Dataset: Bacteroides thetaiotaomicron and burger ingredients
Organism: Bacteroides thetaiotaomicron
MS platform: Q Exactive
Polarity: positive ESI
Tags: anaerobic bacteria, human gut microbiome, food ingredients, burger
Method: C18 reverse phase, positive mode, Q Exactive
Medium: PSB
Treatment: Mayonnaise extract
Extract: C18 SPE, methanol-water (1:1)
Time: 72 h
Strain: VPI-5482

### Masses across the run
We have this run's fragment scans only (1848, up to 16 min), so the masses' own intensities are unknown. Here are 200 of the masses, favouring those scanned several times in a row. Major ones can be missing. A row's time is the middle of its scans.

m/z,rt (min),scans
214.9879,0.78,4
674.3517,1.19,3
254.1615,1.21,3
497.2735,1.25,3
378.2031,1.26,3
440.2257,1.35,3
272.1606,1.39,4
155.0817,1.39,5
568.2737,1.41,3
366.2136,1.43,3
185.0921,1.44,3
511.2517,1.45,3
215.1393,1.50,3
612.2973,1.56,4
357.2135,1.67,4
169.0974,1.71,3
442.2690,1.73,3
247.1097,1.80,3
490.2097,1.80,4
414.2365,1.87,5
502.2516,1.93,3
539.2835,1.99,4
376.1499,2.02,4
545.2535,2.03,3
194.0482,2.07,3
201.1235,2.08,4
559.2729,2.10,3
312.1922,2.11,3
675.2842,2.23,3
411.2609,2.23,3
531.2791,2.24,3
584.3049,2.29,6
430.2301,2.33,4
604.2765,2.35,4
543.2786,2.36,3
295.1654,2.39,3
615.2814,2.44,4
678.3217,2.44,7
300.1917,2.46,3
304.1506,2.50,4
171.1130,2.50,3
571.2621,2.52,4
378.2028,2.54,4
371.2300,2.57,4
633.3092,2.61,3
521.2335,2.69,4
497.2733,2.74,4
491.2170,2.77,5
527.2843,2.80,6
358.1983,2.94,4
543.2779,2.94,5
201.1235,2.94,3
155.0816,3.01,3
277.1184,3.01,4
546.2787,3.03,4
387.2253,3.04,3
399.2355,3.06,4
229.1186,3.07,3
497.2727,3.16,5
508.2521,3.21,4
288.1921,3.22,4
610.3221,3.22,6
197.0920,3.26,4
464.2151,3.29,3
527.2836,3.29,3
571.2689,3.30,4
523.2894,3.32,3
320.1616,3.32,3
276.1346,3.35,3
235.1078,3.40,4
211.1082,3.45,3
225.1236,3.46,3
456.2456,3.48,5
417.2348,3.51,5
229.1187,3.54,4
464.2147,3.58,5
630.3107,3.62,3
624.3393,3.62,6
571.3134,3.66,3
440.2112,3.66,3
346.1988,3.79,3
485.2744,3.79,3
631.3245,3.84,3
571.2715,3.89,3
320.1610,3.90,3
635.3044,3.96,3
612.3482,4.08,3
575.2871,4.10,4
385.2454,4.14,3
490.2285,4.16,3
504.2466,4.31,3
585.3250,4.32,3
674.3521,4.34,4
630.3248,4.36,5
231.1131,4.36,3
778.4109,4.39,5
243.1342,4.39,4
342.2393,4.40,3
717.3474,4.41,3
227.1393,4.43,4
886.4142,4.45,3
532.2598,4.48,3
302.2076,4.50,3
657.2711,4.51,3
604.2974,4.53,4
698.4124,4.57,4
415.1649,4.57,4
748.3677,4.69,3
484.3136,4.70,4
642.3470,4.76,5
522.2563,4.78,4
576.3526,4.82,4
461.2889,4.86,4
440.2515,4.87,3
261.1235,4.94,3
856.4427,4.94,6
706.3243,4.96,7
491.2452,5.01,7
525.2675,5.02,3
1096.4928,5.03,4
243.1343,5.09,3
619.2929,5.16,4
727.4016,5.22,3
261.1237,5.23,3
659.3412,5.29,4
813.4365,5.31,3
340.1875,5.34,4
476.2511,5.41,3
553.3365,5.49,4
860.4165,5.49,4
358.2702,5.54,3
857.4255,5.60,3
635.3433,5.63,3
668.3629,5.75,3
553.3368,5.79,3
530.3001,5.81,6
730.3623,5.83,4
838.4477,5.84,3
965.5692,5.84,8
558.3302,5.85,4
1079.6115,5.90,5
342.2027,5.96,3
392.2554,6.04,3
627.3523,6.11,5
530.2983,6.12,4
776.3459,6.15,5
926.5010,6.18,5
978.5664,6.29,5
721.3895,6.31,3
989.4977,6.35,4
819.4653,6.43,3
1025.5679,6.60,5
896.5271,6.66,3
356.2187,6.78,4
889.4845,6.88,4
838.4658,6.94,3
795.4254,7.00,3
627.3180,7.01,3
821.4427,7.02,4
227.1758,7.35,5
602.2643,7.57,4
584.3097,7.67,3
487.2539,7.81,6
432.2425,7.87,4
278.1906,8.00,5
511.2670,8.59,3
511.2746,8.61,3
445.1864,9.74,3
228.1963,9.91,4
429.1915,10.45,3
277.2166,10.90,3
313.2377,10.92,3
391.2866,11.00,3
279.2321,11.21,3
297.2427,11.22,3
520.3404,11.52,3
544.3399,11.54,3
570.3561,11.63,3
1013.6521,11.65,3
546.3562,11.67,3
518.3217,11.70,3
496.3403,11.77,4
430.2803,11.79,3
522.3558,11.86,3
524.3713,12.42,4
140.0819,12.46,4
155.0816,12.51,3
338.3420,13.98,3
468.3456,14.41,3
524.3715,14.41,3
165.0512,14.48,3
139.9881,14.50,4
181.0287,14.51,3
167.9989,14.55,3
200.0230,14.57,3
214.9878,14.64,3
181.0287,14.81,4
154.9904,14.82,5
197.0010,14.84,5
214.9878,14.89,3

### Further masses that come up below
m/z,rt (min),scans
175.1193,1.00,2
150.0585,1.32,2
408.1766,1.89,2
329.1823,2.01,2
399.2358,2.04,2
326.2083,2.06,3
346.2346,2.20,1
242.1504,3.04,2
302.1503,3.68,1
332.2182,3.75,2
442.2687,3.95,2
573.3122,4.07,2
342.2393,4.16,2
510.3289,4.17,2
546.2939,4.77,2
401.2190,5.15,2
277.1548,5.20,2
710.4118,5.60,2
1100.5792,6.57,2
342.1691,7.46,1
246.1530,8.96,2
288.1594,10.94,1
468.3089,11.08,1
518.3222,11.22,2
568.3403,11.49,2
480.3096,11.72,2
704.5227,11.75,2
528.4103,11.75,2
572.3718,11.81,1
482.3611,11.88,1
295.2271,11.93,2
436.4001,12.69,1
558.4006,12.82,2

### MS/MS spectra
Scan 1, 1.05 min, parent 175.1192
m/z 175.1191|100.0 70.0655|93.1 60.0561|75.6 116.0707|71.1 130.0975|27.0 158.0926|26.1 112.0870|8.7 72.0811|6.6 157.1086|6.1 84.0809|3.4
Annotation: Arginine, C6H14N4O2, [M+H]+, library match (level 2). SMILES N=C(N)NCCCC(N)C(=O)O. Class: Organic acids and derivatives / Carboxylic acids and derivatives.
Assigned peaks: m/z 70.0655 C4H8N+; m/z 72.0811 C4H10N+; m/z 112.0870 C5H10N3+; m/z 116.0707 C5H10NO2+ (*CCCC(N)C(=O)O); m/z 130.0975 C5H12N3O+; m/z 157.1086 C6H13N4O+; m/z 158.0926 C6H12N3O2+; m/z 175.1191 C6H15N4O2+ (precursor)

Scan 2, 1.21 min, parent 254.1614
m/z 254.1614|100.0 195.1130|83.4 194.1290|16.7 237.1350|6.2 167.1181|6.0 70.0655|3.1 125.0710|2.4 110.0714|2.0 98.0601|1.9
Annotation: [M+H]+ of C11H19N5O2; a weak lead is Verpacamide A, NC(N)=NCCCC1NC(=O)C2CCCN2C1=O or something close to it. Likely class: Carboxylic acids and derivatives.
Assigned peaks: m/z 167.1181 C9H15N2O+; m/z 194.1290 C10H16N3O+; m/z 195.1130 C10H15N2O2+; m/z 237.1350 C11H17N4O2+; m/z 254.1614 C11H20N5O2+ (precursor)

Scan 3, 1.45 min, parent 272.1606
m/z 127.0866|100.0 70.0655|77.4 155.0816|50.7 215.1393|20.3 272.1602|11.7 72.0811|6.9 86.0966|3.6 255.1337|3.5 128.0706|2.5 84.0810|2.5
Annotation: [M+H]+ of C12H21N3O4; a weak lead is Gly-Pro-Val, CC(C)C(NC(=O)C1CCCN1C(=O)CN)C(=O)O or something close to it. Likely class: Polypeptides.
Assigned peaks: m/z 70.0655 C4H8N+; m/z 72.0811 C4H10N+; m/z 127.0866 C6H11N2O+; m/z 155.0816 C7H11N2O2+; m/z 215.1393 C10H19N2O3+; m/z 272.1602 C12H22N3O4+ (precursor)

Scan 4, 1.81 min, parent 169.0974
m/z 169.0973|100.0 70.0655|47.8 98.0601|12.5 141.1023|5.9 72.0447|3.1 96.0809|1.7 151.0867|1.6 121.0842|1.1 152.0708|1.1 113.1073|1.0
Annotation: [M+H]+ of C8H12N2O2, probably Cyclo(-Ala-Pro), CC1N=C(O)C2CCCN2C1=O. Likely class: Carboxylic acids and derivatives.
Assigned peaks: m/z 70.0655 C4H8N+ pyrrolinium (proline/pyrrolidine immonium); m/z 72.0447 C3H6NO+; m/z 98.0601 C5H8NO+; m/z 141.1023 C7H13N2O+; m/z 169.0973 C8H13N2O2+ (precursor)
Structure candidates for C8H12N2O2 [M+H]+, most likely first: Cyclo(-Ala-Pro), CC1N=C(O)C2CCCN2C1=O: 0.71; not listed: 0.29

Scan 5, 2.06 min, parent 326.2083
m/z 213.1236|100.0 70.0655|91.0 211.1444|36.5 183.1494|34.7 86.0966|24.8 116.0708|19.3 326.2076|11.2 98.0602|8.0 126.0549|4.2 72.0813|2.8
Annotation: [M+H]+ of C16H27N3O4; a weak lead is Ile-Pro-Pro, CCC(C)C(N)C(=O)N1CCCC1C(=O)N1CCCC1C(=O)O or something close to it. Likely class: Polypeptides.
Assigned peaks: m/z 70.0655 C4H8N+; m/z 86.0966 C5H12N+; m/z 98.0602 C5H8NO+; m/z 116.0708 C5H10NO2+; m/z 126.0549 C6H8NO2+; m/z 183.1494 C10H19N2O+; m/z 211.1444 C11H19N2O2+; m/z 213.1236 C10H17N2O3+; m/z 326.2076 C16H28N3O4+ (precursor)

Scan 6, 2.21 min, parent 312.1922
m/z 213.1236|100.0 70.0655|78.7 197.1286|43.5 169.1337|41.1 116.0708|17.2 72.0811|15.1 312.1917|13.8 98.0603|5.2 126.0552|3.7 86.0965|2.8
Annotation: [M+H]+ of Val-pro-pro (C15H25N3O4); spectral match. NC(C(=O)N1CCCC1C(=O)N1CCCC1C(=O)O)C(C)C.
Assigned peaks: m/z 70.0655 C4H8N+ pyrrolinium (proline/pyrrolidine immonium); m/z 72.0811 C4H10N+ valine immonium; m/z 116.0708 C5H10NO2+ (*N1CCCC1C(=O)O); m/z 169.1337 C9H17N2O+ (*C1CCCN1C(=O)C(N)C(C)C); m/z 197.1286 C10H17N2O2+ (*C(=O)C1CCCN1C(=O)C(N)C(C)C); m/z 213.1236 C10H17N2O3+ (*N1CCCC1C(=O)N1CCCC1C(=O)O); m/z 312.1917 C15H26N3O4+ (precursor)

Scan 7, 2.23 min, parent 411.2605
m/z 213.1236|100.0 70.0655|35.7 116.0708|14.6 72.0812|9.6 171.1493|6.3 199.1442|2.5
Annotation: Likely CC(C)C(N)C(=O)NC(C(=O)N1CCCC1C(=O)N1CCCC1C(=O)O)C(C)C or a close isomer (C20H34N4O5, [M+H]+). Likely class: Polypeptides.
Assigned peaks: m/z 70.0655 C4H8N+; m/z 72.0812 C4H10N+; m/z 116.0708 C5H10NO2+; m/z 171.1493 C9H19N2O+; m/z 213.1236 C10H17N2O3+

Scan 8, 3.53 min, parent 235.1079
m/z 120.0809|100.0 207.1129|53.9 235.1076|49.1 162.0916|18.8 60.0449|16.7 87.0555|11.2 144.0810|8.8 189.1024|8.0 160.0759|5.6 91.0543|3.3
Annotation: [M+H]+ of C12H14N2O3; a weak lead is CYCLO(-PHE-SER), O=C1NC(Cc2ccccc2)C(=O)NC1CO or something close to it. Likely class: Carboxylic acids and derivatives.
Assigned peaks: m/z 60.0449 C2H6NO+; m/z 87.0555 C3H7N2O+; m/z 120.0809 C8H10N+; m/z 144.0810 C10H10N+; m/z 160.0759 C10H10NO+; m/z 162.0916 C10H12NO+; m/z 189.1024 C11H13N2O+; m/z 207.1129 C11H15N2O2+; m/z 235.1076 C12H15N2O3+ (precursor)

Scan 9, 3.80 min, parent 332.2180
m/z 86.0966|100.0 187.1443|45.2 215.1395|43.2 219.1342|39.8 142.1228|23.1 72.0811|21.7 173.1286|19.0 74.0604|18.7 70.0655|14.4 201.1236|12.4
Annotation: [M+H]+ of C15H29N3O5; a weak lead is Ile-Thr-Val, CCC(C)C(N)C(=O)NC(C(=O)NC(C(=O)O)C(C)C)C(C)O or something close to it. Likely class: Polypeptides.
Assigned peaks: m/z 70.0655 C4H8N+; m/z 72.0811 C4H10N+; m/z 74.0604 C3H8NO+; m/z 86.0966 C5H12N+; m/z 142.1228 C8H16NO+; m/z 173.1286 C8H17N2O2+; m/z 187.1443 C9H19N2O2+; m/z 201.1236 C9H17N2O3+; m/z 215.1395 C10H19N2O3+; m/z 219.1342 C9H19N2O4+
Structure candidates for C15H29N3O5 [M+H]+, most likely first: Ile-Thr-Val, CCC(C)C(N)C(=O)NC(C(=O)NC(C(=O)O)C(C)C)C(C)O: 0.41; Leu-Thr-Val, CC(C)CC(N)C(=O)NC(C(=O)NC(C(=O)O)C(C)C)C(C)O: 0.07; not listed: 0.52

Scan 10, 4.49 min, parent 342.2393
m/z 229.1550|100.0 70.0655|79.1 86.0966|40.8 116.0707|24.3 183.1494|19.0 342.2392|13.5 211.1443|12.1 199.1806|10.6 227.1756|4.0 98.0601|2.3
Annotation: Neutral formula C17H31N3O4 ([M+H]+); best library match diprotin A, SMILES CCC(C)C(N)C(=O)N1CCCC1C(=O)NC(C(=O)O)C(C)CC. Isomers are not excluded. Compound class: Organic acids and derivatives / Carboxylic acids and derivatives.
Assigned peaks: m/z 70.0655 C4H8N+; m/z 86.0966 C5H12N+; m/z 98.0601 C5H8NO+; m/z 183.1494 C10H19N2O+; m/z 211.1443 C11H19N2O2+; m/z 229.1550 C11H21N2O3+; m/z 342.2392 C17H32N3O4+ (precursor)

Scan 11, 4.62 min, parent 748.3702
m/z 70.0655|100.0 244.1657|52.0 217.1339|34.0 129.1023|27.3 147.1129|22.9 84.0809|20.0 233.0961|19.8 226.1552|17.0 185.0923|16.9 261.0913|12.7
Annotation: Likely CSCCC(NC(=O)C(N)CCC(=O)O)C(=O)N1CCCC1C(=O)NC(Cc1ccccc1)C(=O)N1CCCC1C(=O)NC(CCCCN)C(=O)O or a close isomer (C35H53N7O9S, [M+H]+). Likely class: Polypeptides.
Assigned peaks: m/z 70.0655 C4H8N+; m/z 84.0809 C5H10N+; m/z 129.1023 C6H13N2O+; m/z 147.1129 C6H15N2O2+; m/z 185.0923 C8H13N2O3+; m/z 217.1339 C13H17N2O+; m/z 226.1552 C11H20N3O2+; m/z 244.1657 C11H22N3O3+

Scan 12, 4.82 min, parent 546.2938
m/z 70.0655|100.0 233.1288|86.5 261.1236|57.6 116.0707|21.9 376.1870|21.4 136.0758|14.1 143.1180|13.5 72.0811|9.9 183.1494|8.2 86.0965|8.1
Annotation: [M+H]+ of C27H39N5O7; a weak lead is CC(N)C(=O)NC(C(=O)N1CCCC1C(=O)NC(Cc1ccc(O)cc1)C(=O)N1CCCC1C(=O)O)C(C)C or something close to it. Likely class: Polypeptides.
Assigned peaks: m/z 70.0655 C4H8N+; m/z 72.0811 C4H10N+; m/z 86.0965 C5H12N+; m/z 116.0707 C5H10NO2+; m/z 136.0758 C8H10NO+; m/z 143.1180 C7H15N2O+; m/z 183.1494 C10H19N2O+; m/z 233.1288 C13H17N2O2+; m/z 261.1236 C14H17N2O3+; m/z 376.1870 C19H26N3O5+

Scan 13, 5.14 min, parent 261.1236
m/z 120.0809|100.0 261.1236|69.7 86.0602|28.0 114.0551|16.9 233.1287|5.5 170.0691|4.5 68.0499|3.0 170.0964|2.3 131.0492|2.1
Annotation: [M+H]+ of C14H16N2O3. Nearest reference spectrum cyclo(Phe-4-Hyp), O=C1NC(Cc2ccccc2)C(=O)N2CC(O)CC12; the fit is partial, so an isomer is as likely. The isomer cyclo(-L-Phe-D-6-Hyp) (O=C1C(Cc2ccccc2)NC(=O)C2(O)CCCN12) fits about as well.
Assigned peaks: m/z 114.0551 C5H8NO2+; m/z 120.0809 C8H10N+; m/z 131.0492 C9H7O+; m/z 233.1287 C13H17N2O2+; m/z 261.1236 C14H17N2O3+ (precursor)

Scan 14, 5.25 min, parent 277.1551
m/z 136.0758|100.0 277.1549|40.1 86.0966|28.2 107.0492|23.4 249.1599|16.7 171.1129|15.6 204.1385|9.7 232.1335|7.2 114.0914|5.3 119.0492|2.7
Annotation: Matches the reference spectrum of Cyclo(Tyr-Leu). Formula C15H20N2O3, ion [M+H]+, structure CC(C)CC1NC(=O)C(Cc2ccc(O)cc2)NC1=O. Stereochemistry is not determined.
Assigned peaks: m/z 86.0966 C5H12N+; m/z 107.0492 C7H7O+; m/z 114.0914 C6H12NO+; m/z 119.0492 C8H7O+; m/z 136.0758 C8H10NO+; m/z 171.1129 C8H15N2O2+; m/z 204.1385 C13H18NO+; m/z 232.1335 C14H18NO2+; m/z 249.1599 C14H21N2O2+; m/z 277.1549 C15H21N2O3+ (precursor)

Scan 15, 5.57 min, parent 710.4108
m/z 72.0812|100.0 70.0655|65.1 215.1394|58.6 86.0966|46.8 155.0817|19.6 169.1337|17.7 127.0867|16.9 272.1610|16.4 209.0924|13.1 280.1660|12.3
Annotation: Likely CC(C)CC(NC(=O)C(NC(=O)C1CCCN1C(=O)C(N)CCC(=O)O)C(C)C)C(=O)NCC(=O)N1CCCC1C(=O)NC(C(=O)O)C(C)C or a close isomer (C33H55N7O10, [M+H]+).
Assigned peaks: m/z 70.0655 C4H8N+; m/z 72.0812 C4H10N+; m/z 86.0966 C5H12N+; m/z 127.0867 C6H11N2O+; m/z 155.0817 C7H11N2O2+; m/z 169.1337 C9H17N2O+; m/z 209.0924 C10H13N2O3+; m/z 215.1394 C10H19N2O3+; m/z 280.1660 C14H22N3O3+

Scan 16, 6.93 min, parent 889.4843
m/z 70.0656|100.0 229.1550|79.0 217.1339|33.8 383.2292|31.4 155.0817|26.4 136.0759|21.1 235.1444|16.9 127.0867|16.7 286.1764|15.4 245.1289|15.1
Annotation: [M+H]+ of C46H64N8O10; a weak lead is CCC(C)C(NC(=O)C1CCCN1C(=O)CNC(=O)C1CCCN1C(=O)C(Cc1ccccc1)NC(=O)C1CCCN1C(=O)C(Cc1ccc(O)cc1)NC(=O)C(N)C(C)C)C(=O)O or something close to it.
Assigned peaks: m/z 70.0656 C4H8N+; m/z 127.0867 C6H11N2O+; m/z 136.0759 C8H10NO+; m/z 155.0817 C7H11N2O2+; m/z 217.1339 C13H17N2O+; m/z 229.1550 C11H21N2O3+; m/z 235.1444 C13H19N2O2+; m/z 245.1289 C14H17N2O2+; m/z 286.1764 C13H24N3O4+
Structure candidates for C46H64N8O10 [M+H]+, most likely first: CCC(C)C(NC(=O)C1CCCN1C(=O)CNC(=O)C1CCCN1C(=O)C(Cc1ccccc1)NC(=O)C1CCCN1C(=O)C(Cc1ccc(O)cc1)NC(=O)C(N)C(C)C)C(=O)O: 0.23; CCC(C)C(NC(=O)C1CCCN1C(=O)CNC(=O)C1CCCN1C(=O)C(Cc1ccccc1)NC(=O)C1CCCN1C(=O)C(NC(=O)C(N)Cc1ccc(O)cc1)C(C)C)C(=O)O (in silico): 0.03; not listed: 0.74

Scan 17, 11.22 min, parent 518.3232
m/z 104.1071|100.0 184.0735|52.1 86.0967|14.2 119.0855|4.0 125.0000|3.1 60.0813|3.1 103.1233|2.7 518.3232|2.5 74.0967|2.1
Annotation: Fragments are those of a lysophosphatidylcholine. Mass fits LPC 18:3, C26H48NO7P, as [M+H]+.
Assigned peaks: m/z 86.0967 C5H12N+; m/z 104.1071 C5H14NO+; m/z 119.0855 C9H11+; m/z 184.0735 C5H15NO4P+; m/z 518.3232 C26H49NO7P+ (precursor)

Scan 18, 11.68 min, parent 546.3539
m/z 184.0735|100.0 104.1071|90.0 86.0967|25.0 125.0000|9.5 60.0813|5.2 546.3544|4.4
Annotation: [M+H]+ of LPC 20:3, C28H52NO7P (rule-based lipid annotation).
Assigned peaks: m/z 60.0813 C3H10N+; m/z 86.0967 C5H12N+; m/z 104.1071 C5H14NO+; m/z 125.0000 C2H6O4P+; m/z 184.0735 C5H15NO4P+; m/z 546.3544 C28H53NO7P+ (precursor)

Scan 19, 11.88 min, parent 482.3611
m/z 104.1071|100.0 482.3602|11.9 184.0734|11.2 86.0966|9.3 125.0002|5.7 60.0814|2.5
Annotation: [M+H]+ of LPC O-16:0, C24H52NO6P; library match, given at the level the spectrum supports. Belongs to ether lysophosphatidylcholine.
Assigned peaks: m/z 60.0814 C3H10N+; m/z 86.0966 C5H12N+; m/z 104.1071 C5H14NO+; m/z 125.0002 C2H6O4P+; m/z 184.0734 C5H15NO4P+; m/z 482.3602 C24H53NO6P+ (precursor)

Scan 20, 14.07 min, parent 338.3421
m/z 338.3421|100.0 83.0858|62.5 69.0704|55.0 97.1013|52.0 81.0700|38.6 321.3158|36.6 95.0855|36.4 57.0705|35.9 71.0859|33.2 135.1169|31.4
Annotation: [M+H]+ of FA 22:1 amide, C22H43NO; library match, given at the level the spectrum supports.
Assigned peaks: m/z 57.0705 C4H9+; m/z 69.0704 C5H9+; m/z 71.0859 C5H11+; m/z 81.0700 C6H9+; m/z 83.0858 C6H11+; m/z 95.0855 C7H11+; m/z 97.1013 C7H13+; m/z 135.1169 C10H15+; m/z 321.3158 C22H41O+; m/z 338.3421 C22H44NO+ (precursor)

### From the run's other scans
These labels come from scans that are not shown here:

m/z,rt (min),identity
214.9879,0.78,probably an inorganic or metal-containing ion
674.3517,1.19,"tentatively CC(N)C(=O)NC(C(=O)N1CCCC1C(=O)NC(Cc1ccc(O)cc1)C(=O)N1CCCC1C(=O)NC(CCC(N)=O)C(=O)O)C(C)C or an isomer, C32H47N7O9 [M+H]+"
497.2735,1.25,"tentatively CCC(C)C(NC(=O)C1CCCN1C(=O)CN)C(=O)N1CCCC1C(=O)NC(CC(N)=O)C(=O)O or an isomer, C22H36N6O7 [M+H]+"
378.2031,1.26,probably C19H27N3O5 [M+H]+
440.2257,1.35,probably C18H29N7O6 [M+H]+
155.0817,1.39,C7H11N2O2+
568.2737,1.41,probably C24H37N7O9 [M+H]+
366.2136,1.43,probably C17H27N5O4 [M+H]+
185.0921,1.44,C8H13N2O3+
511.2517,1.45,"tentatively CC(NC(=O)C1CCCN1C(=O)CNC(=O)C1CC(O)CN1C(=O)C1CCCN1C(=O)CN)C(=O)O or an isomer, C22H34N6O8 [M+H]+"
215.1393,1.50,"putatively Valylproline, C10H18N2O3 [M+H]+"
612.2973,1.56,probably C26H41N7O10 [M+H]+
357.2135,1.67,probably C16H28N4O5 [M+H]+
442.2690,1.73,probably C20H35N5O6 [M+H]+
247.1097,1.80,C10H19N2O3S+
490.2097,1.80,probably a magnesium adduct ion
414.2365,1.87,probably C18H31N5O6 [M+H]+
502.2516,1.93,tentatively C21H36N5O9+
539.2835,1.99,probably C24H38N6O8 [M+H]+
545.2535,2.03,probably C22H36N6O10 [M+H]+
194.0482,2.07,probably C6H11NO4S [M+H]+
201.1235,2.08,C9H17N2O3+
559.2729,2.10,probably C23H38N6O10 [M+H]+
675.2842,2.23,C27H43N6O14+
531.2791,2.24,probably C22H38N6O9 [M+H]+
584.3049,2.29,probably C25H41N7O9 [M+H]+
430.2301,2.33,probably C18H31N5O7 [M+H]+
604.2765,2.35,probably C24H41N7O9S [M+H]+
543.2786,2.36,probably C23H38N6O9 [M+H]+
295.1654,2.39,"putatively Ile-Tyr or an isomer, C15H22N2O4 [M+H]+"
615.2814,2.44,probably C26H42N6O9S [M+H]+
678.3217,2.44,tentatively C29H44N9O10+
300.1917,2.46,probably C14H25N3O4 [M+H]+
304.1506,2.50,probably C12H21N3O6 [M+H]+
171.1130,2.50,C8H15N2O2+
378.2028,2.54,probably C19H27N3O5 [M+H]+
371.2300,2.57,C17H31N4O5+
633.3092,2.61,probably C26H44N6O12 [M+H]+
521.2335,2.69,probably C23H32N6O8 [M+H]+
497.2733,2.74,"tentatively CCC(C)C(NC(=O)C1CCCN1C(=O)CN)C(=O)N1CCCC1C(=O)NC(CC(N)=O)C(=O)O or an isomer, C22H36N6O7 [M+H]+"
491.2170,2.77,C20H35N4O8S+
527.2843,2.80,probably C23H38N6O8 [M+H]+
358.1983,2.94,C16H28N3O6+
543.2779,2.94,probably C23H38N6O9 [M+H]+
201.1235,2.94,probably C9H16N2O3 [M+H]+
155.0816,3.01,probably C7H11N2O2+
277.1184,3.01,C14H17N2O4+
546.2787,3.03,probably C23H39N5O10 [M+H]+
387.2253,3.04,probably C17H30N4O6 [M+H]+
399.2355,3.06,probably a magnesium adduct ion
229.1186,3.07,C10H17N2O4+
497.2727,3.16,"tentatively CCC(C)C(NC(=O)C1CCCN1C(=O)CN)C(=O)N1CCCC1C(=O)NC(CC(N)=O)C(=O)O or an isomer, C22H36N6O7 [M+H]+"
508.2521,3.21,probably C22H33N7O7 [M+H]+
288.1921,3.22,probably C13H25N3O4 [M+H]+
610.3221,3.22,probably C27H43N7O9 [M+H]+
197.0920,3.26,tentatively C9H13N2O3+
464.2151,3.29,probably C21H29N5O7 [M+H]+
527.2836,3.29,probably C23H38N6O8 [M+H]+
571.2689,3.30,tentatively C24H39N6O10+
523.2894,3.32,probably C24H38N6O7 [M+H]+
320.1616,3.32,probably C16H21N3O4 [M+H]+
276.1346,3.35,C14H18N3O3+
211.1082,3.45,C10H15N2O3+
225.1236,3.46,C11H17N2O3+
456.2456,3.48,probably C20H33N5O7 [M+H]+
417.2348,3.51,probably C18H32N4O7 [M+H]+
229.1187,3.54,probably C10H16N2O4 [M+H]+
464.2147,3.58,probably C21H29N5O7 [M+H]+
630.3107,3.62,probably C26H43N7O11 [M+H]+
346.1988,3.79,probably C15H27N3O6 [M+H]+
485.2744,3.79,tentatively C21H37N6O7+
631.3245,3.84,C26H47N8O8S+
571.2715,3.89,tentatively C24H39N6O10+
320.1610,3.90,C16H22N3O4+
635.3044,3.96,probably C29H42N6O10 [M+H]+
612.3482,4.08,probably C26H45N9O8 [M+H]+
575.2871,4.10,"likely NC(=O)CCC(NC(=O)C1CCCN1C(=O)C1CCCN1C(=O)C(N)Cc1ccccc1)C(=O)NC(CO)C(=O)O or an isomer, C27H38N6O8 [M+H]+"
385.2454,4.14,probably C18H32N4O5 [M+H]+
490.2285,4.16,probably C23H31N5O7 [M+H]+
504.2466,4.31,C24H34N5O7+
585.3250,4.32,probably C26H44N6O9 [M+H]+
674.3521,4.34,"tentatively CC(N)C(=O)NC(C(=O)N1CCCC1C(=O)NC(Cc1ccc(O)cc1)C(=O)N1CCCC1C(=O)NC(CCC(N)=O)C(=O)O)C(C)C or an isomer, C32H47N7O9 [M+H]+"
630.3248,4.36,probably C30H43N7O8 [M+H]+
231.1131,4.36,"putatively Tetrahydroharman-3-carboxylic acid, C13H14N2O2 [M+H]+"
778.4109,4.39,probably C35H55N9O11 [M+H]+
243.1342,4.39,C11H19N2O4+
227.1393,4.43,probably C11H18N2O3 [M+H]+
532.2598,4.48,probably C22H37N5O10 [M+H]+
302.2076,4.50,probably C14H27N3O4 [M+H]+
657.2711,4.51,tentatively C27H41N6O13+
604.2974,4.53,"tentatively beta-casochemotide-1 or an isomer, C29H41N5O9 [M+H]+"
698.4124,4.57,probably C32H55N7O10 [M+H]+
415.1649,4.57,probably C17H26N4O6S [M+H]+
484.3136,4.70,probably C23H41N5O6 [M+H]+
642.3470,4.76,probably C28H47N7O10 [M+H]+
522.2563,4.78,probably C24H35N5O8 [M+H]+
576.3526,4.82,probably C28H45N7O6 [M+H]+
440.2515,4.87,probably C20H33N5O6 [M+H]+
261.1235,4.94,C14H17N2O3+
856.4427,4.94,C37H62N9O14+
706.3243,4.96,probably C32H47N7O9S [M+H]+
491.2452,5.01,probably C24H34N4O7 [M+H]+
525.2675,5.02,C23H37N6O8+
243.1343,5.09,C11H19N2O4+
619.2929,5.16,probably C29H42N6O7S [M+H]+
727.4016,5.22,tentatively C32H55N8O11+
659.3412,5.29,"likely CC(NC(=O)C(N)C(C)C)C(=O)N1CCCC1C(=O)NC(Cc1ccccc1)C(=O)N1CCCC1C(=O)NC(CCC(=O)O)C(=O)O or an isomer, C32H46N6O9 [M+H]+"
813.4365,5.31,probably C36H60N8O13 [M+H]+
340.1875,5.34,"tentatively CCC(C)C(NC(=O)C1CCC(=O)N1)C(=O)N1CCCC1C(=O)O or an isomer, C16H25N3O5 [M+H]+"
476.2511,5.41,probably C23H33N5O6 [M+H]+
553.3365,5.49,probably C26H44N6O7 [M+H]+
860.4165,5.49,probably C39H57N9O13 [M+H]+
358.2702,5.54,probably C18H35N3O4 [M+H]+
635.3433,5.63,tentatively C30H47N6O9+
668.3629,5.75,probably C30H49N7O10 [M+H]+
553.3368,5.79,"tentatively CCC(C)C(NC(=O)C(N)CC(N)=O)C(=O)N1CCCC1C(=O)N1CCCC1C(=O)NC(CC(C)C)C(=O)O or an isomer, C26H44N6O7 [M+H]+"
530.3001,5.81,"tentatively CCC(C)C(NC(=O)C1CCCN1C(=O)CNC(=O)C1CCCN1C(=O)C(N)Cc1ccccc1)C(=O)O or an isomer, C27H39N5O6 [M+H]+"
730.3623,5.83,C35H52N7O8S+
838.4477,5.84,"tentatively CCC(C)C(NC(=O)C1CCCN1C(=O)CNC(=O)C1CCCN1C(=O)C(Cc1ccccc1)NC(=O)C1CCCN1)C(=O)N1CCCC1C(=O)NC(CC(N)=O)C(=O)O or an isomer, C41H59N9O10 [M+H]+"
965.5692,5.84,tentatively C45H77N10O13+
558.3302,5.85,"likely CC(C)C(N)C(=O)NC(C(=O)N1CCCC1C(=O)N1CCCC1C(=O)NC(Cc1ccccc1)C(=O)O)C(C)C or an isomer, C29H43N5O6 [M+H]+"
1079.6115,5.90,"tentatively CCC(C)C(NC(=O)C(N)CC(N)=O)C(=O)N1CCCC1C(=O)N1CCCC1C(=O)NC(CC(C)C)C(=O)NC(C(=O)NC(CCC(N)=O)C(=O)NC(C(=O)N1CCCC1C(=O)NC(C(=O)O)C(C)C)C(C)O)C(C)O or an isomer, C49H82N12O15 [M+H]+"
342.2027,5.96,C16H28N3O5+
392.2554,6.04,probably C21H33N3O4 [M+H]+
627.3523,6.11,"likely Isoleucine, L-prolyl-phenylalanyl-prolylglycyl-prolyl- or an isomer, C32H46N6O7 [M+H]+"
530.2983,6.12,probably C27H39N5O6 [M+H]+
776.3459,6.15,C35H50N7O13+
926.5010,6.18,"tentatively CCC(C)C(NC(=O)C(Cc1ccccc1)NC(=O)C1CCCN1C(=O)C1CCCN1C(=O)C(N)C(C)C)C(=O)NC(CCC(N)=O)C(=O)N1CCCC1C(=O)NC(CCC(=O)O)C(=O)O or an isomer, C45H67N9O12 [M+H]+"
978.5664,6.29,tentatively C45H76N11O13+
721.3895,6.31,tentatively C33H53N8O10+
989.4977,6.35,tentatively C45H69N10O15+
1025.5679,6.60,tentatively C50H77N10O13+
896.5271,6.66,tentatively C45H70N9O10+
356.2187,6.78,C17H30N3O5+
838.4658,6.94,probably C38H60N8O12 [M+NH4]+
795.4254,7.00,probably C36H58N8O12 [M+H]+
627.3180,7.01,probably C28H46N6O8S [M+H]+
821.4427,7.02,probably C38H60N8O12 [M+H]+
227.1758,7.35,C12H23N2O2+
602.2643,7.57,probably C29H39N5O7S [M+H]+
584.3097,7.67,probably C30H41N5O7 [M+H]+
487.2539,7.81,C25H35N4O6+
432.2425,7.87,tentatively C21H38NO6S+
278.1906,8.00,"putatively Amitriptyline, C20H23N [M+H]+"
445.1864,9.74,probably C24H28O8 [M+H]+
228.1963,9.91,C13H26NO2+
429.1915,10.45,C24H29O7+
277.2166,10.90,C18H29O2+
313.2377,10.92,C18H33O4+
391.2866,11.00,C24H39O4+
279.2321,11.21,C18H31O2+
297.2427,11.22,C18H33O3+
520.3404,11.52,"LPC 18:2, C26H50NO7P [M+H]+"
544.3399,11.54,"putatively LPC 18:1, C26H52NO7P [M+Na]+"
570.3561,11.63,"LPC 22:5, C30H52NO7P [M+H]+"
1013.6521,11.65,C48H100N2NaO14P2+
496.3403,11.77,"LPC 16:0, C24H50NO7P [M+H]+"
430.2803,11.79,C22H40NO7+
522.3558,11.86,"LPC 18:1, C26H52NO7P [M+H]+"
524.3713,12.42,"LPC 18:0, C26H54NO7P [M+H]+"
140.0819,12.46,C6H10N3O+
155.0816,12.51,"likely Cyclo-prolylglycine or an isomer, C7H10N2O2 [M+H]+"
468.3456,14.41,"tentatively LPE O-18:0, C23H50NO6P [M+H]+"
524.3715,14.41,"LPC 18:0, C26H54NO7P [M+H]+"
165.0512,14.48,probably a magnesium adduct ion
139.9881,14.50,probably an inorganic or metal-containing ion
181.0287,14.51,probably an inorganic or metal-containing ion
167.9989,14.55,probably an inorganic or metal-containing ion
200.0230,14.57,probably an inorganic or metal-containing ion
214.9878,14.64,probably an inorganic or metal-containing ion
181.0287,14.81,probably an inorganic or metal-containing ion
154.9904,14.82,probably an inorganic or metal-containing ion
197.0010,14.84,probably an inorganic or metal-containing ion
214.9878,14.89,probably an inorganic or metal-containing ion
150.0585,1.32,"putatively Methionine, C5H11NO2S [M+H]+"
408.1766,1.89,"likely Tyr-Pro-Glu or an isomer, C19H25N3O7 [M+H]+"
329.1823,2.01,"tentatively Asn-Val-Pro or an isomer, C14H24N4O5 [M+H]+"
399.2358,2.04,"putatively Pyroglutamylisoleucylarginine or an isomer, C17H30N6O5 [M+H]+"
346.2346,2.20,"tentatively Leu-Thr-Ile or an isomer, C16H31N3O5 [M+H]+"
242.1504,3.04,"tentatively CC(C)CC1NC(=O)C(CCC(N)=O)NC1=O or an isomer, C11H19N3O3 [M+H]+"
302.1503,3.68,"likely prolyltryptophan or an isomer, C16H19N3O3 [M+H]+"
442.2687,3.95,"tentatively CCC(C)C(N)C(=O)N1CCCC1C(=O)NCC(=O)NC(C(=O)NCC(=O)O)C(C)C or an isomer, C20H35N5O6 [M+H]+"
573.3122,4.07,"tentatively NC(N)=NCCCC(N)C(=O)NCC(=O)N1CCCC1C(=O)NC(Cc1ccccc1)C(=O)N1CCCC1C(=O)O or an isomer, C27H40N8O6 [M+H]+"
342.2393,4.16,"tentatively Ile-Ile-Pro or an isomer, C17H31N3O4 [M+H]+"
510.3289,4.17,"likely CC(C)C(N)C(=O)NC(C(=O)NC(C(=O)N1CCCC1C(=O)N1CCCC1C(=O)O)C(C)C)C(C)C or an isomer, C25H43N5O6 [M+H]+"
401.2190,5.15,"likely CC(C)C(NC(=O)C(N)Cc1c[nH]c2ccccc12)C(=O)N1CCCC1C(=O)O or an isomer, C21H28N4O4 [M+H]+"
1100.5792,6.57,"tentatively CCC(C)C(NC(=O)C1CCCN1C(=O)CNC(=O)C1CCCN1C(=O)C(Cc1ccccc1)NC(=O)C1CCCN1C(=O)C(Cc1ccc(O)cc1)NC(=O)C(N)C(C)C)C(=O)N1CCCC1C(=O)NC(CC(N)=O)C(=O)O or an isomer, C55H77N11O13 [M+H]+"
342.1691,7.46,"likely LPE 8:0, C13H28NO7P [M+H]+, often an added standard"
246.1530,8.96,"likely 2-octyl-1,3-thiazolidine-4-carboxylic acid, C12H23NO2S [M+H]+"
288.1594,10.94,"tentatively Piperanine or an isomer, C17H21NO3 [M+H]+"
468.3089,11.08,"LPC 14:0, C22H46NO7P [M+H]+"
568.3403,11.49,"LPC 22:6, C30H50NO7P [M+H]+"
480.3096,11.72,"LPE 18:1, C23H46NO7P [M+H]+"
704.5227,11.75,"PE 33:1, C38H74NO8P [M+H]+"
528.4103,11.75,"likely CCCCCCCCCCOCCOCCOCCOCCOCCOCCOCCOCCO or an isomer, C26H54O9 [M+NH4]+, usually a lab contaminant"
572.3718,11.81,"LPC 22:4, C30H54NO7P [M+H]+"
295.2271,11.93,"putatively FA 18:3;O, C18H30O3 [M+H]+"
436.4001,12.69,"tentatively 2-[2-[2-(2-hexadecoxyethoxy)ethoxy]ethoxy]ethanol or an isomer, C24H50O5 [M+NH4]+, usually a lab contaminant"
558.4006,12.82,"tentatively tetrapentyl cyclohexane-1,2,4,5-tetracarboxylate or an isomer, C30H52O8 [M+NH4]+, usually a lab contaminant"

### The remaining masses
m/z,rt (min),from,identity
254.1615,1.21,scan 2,"tentatively Verpacamide A or an isomer, C11H19N5O2 [M+H]+"
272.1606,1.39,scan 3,"tentatively Gly-Pro-Val or an isomer, C12H21N3O4 [M+H]+"
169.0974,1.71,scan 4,"likely Cyclo(-Ala-Pro), C8H12N2O2 [M+H]+"
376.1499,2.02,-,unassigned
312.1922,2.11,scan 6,"putatively Val-pro-pro, C15H25N3O4 [M+H]+"
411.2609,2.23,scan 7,"likely CC(C)C(N)C(=O)NC(C(=O)N1CCCC1C(=O)N1CCCC1C(=O)O)C(C)C or an isomer, C20H34N4O5 [M+H]+"
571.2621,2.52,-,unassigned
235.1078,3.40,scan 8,"tentatively CYCLO(-PHE-SER) or an isomer, C12H14N2O3 [M+H]+"
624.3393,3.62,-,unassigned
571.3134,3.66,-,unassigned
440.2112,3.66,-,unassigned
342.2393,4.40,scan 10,"putatively diprotin A or an isomer, C17H31N3O4 [M+H]+"
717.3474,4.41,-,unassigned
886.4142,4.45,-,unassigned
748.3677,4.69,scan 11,"likely CSCCC(NC(=O)C(N)CCC(=O)O)C(=O)N1CCCC1C(=O)NC(Cc1ccccc1)C(=O)N1CCCC1C(=O)NC(CCCCN)C(=O)O or an isomer, C35H53N7O9S [M+H]+"
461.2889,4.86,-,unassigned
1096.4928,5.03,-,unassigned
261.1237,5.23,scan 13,"tentatively cyclo(Phe-4-Hyp) or an isomer, C14H16N2O3 [M+H]+"
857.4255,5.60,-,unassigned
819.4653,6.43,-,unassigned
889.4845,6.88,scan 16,"tentatively CCC(C)C(NC(=O)C1CCCN1C(=O)CNC(=O)C1CCCN1C(=O)C(Cc1ccccc1)NC(=O)C1CCCN1C(=O)C(Cc1ccc(O)cc1)NC(=O)C(N)C(C)C)C(=O)O or an isomer, C46H64N8O10 [M+H]+"
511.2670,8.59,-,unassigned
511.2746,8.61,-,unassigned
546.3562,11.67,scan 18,"LPC 20:3, C28H52NO7P [M+H]+"
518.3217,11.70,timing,probably [M+Na]+ of the molecule that gives 496.3403 (LPC 16:0)
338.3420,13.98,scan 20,"putatively FA 22:1 amide, C22H43NO [M+H]+, usually a lab contaminant"
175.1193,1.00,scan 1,"putatively Arginine, C6H14N4O2 [M+H]+"
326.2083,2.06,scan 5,"tentatively Ile-Pro-Pro or an isomer, C16H27N3O4 [M+H]+"
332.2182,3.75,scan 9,"tentatively Ile-Thr-Val or an isomer, C15H29N3O5 [M+H]+"
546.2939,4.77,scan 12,"tentatively CC(N)C(=O)NC(C(=O)N1CCCC1C(=O)NC(Cc1ccc(O)cc1)C(=O)N1CCCC1C(=O)O)C(C)C or an isomer, C27H39N5O7 [M+H]+"
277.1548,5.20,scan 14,"putatively Cyclo(Tyr-Leu) or an isomer, C15H20N2O3 [M+H]+"
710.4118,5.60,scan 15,"likely CC(C)CC(NC(=O)C(NC(=O)C1CCCN1C(=O)C(N)CCC(=O)O)C(C)C)C(=O)NCC(=O)N1CCCC1C(=O)NC(C(=O)O)C(C)C or an isomer, C33H55N7O10 [M+H]+"
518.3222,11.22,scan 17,"LPC 18:3, C26H48NO7P [M+H]+"
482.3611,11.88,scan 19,"putatively LPC O-16:0, C24H52NO6P [M+H]+"

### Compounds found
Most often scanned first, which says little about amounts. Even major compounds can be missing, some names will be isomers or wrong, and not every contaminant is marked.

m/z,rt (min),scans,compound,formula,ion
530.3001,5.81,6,tentatively CCC(C)C(NC(=O)C1CCCN1C(=O)CNC(=O)C1CCCN1C(=O)C(N)Cc1ccccc1)C(=O)O or an isomer,C27H39N5O6,[M+H]+
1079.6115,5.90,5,tentatively CCC(C)C(NC(=O)C(N)CC(N)=O)C(=O)N1CCCC1C(=O)N1CCCC1C(=O)NC(CC(C)C)C(=O)NC(C(=O)NC(CCC(N)=O)C(=O)NC(C(=O)N1CCCC1C(=O)NC(C(=O)O)C(C)C)C(C)O)C(C)O or an isomer,C49H82N12O15,[M+H]+
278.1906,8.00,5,putatively Amitriptyline,C20H23N,[M+H]+
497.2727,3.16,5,tentatively CCC(C)C(NC(=O)C1CCCN1C(=O)CN)C(=O)N1CCCC1C(=O)NC(CC(N)=O)C(=O)O or an isomer,C22H36N6O7,[M+H]+
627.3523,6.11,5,"likely Isoleucine, L-prolyl-phenylalanyl-prolylglycyl-prolyl- or an isomer",C32H46N6O7,[M+H]+
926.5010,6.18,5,tentatively CCC(C)C(NC(=O)C(Cc1ccccc1)NC(=O)C1CCCN1C(=O)C1CCCN1C(=O)C(N)C(C)C)C(=O)NC(CCC(N)=O)C(=O)N1CCCC1C(=O)NC(CCC(=O)O)C(=O)O or an isomer,C45H67N9O12,[M+H]+
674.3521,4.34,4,tentatively CC(N)C(=O)NC(C(=O)N1CCCC1C(=O)NC(Cc1ccc(O)cc1)C(=O)N1CCCC1C(=O)NC(CCC(N)=O)C(=O)O)C(C)C or an isomer,C32H47N7O9,[M+H]+
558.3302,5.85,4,likely CC(C)C(N)C(=O)NC(C(=O)N1CCCC1C(=O)N1CCCC1C(=O)NC(Cc1ccccc1)C(=O)O)C(C)C or an isomer,C29H43N5O6,[M+H]+
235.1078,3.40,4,tentatively CYCLO(-PHE-SER) or an isomer,C12H14N2O3,[M+H]+
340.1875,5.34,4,tentatively CCC(C)C(NC(=O)C1CCC(=O)N1)C(=O)N1CCCC1C(=O)O or an isomer,C16H25N3O5,[M+H]+
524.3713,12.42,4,LPC 18:0,C26H54NO7P,[M+H]+
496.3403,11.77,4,LPC 16:0,C24H50NO7P,[M+H]+
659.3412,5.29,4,likely CC(NC(=O)C(N)C(C)C)C(=O)N1CCCC1C(=O)NC(Cc1ccccc1)C(=O)N1CCCC1C(=O)NC(CCC(=O)O)C(=O)O or an isomer,C32H46N6O9,[M+H]+
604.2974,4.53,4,tentatively beta-casochemotide-1 or an isomer,C29H41N5O9,[M+H]+
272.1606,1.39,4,tentatively Gly-Pro-Val or an isomer,C12H21N3O4,[M+H]+
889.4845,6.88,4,tentatively CCC(C)C(NC(=O)C1CCCN1C(=O)CNC(=O)C1CCCN1C(=O)C(Cc1ccccc1)NC(=O)C1CCCN1C(=O)C(Cc1ccc(O)cc1)NC(=O)C(N)C(C)C)C(=O)O or an isomer,C46H64N8O10,[M+H]+
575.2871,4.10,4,likely NC(=O)CCC(NC(=O)C1CCCN1C(=O)C1CCCN1C(=O)C(N)Cc1ccccc1)C(=O)NC(CO)C(=O)O or an isomer,C27H38N6O8,[M+H]+
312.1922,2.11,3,putatively Val-pro-pro,C15H25N3O4,[M+H]+
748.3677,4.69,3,likely CSCCC(NC(=O)C(N)CCC(=O)O)C(=O)N1CCCC1C(=O)NC(Cc1ccccc1)C(=O)N1CCCC1C(=O)NC(CCCCN)C(=O)O or an isomer,C35H53N7O9S,[M+H]+
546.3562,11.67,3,LPC 20:3,C28H52NO7P,[M+H]+
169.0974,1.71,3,likely Cyclo(-Ala-Pro),C8H12N2O2,[M+H]+
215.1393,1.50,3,putatively Valylproline,C10H18N2O3,[M+H]+
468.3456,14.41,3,tentatively LPE O-18:0,C23H50NO6P,[M+H]+
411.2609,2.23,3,likely CC(C)C(N)C(=O)NC(C(=O)N1CCCC1C(=O)N1CCCC1C(=O)O)C(C)C or an isomer,C20H34N4O5,[M+H]+
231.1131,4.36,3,putatively Tetrahydroharman-3-carboxylic acid,C13H14N2O2,[M+H]+
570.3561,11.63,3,LPC 22:5,C30H52NO7P,[M+H]+
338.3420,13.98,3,"putatively FA 22:1 amide, usually a lab contaminant",C22H43NO,[M+H]+
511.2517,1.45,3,tentatively CC(NC(=O)C1CCCN1C(=O)CNC(=O)C1CC(O)CN1C(=O)C1CCCN1C(=O)CN)C(=O)O or an isomer,C22H34N6O8,[M+H]+
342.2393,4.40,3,putatively diprotin A or an isomer,C17H31N3O4,[M+H]+
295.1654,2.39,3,putatively Ile-Tyr or an isomer,C15H22N2O4,[M+H]+
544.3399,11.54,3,putatively LPC 18:1,C26H52NO7P,[M+Na]+
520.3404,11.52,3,LPC 18:2,C26H50NO7P,[M+H]+
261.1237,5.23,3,tentatively cyclo(Phe-4-Hyp) or an isomer,C14H16N2O3,[M+H]+
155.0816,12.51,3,likely Cyclo-prolylglycine or an isomer,C7H10N2O2,[M+H]+
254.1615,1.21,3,tentatively Verpacamide A or an isomer,C11H19N5O2,[M+H]+
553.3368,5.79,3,tentatively CCC(C)C(NC(=O)C(N)CC(N)=O)C(=O)N1CCCC1C(=O)N1CCCC1C(=O)NC(CC(C)C)C(=O)O or an isomer,C26H44N6O7,[M+H]+
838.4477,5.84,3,tentatively CCC(C)C(NC(=O)C1CCCN1C(=O)CNC(=O)C1CCCN1C(=O)C(Cc1ccccc1)NC(=O)C1CCCN1)C(=O)N1CCCC1C(=O)NC(CC(N)=O)C(=O)O or an isomer,C41H59N9O10,[M+H]+
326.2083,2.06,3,tentatively Ile-Pro-Pro or an isomer,C16H27N3O4,[M+H]+
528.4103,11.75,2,"likely CCCCCCCCCCOCCOCCOCCOCCOCCOCCOCCOCCO or an isomer, usually a lab contaminant",C26H54O9,[M+NH4]+
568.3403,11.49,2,LPC 22:6,C30H50NO7P,[M+H]+
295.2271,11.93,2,putatively FA 18:3;O,C18H30O3,[M+H]+
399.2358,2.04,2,putatively Pyroglutamylisoleucylarginine or an isomer,C17H30N6O5,[M+H]+
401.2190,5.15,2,likely CC(C)C(NC(=O)C(N)Cc1c[nH]c2ccccc12)C(=O)N1CCCC1C(=O)O or an isomer,C21H28N4O4,[M+H]+
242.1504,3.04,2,tentatively CC(C)CC1NC(=O)C(CCC(N)=O)NC1=O or an isomer,C11H19N3O3,[M+H]+
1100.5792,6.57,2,tentatively CCC(C)C(NC(=O)C1CCCN1C(=O)CNC(=O)C1CCCN1C(=O)C(Cc1ccccc1)NC(=O)C1CCCN1C(=O)C(Cc1ccc(O)cc1)NC(=O)C(N)C(C)C)C(=O)N1CCCC1C(=O)NC(CC(N)=O)C(=O)O or an isomer,C55H77N11O13,[M+H]+
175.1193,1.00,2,putatively Arginine,C6H14N4O2,[M+H]+
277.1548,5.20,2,putatively Cyclo(Tyr-Leu) or an isomer,C15H20N2O3,[M+H]+
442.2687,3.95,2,tentatively CCC(C)C(N)C(=O)N1CCCC1C(=O)NCC(=O)NC(C(=O)NCC(=O)O)C(C)C or an isomer,C20H35N5O6,[M+H]+
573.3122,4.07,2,tentatively NC(N)=NCCCC(N)C(=O)NCC(=O)N1CCCC1C(=O)NC(Cc1ccccc1)C(=O)N1CCCC1C(=O)O or an isomer,C27H40N8O6,[M+H]+
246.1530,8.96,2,"likely 2-octyl-1,3-thiazolidine-4-carboxylic acid",C12H23NO2S,[M+H]+
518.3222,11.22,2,LPC 18:3,C26H48NO7P,[M+H]+
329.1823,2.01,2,tentatively Asn-Val-Pro or an isomer,C14H24N4O5,[M+H]+
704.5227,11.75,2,PE 33:1,C38H74NO8P,[M+H]+
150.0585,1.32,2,putatively Methionine,C5H11NO2S,[M+H]+
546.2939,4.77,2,tentatively CC(N)C(=O)NC(C(=O)N1CCCC1C(=O)NC(Cc1ccc(O)cc1)C(=O)N1CCCC1C(=O)O)C(C)C or an isomer,C27H39N5O7,[M+H]+
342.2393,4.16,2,tentatively Ile-Ile-Pro or an isomer,C17H31N3O4,[M+H]+
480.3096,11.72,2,LPE 18:1,C23H46NO7P,[M+H]+
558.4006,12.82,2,"tentatively tetrapentyl cyclohexane-1,2,4,5-tetracarboxylate or an isomer, usually a lab contaminant",C30H52O8,[M+NH4]+
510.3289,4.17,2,likely CC(C)C(N)C(=O)NC(C(=O)NC(C(=O)N1CCCC1C(=O)N1CCCC1C(=O)O)C(C)C)C(C)C or an isomer,C25H43N5O6,[M+H]+
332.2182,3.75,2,tentatively Ile-Thr-Val or an isomer,C15H29N3O5,[M+H]+
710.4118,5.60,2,likely CC(C)CC(NC(=O)C(NC(=O)C1CCCN1C(=O)C(N)CCC(=O)O)C(C)C)C(=O)NCC(=O)N1CCCC1C(=O)NC(C(=O)O)C(C)C or an isomer,C33H55N7O10,[M+H]+
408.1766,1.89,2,likely Tyr-Pro-Glu or an isomer,C19H25N3O7,[M+H]+
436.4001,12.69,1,"tentatively 2-[2-[2-(2-hexadecoxyethoxy)ethoxy]ethoxy]ethanol or an isomer, usually a lab contaminant",C24H50O5,[M+NH4]+
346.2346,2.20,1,tentatively Leu-Thr-Ile or an isomer,C16H31N3O5,[M+H]+
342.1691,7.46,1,"likely LPE 8:0, often an added standard",C13H28NO7P,[M+H]+
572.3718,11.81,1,LPC 22:4,C30H54NO7P,[M+H]+
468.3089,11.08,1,LPC 14:0,C22H46NO7P,[M+H]+
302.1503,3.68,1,likely prolyltryptophan or an isomer,C16H19N3O3,[M+H]+
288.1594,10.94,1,tentatively Piperanine or an isomer,C17H21NO3,[M+H]+
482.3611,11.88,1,putatively LPC O-16:0,C24H52NO6P,[M+H]+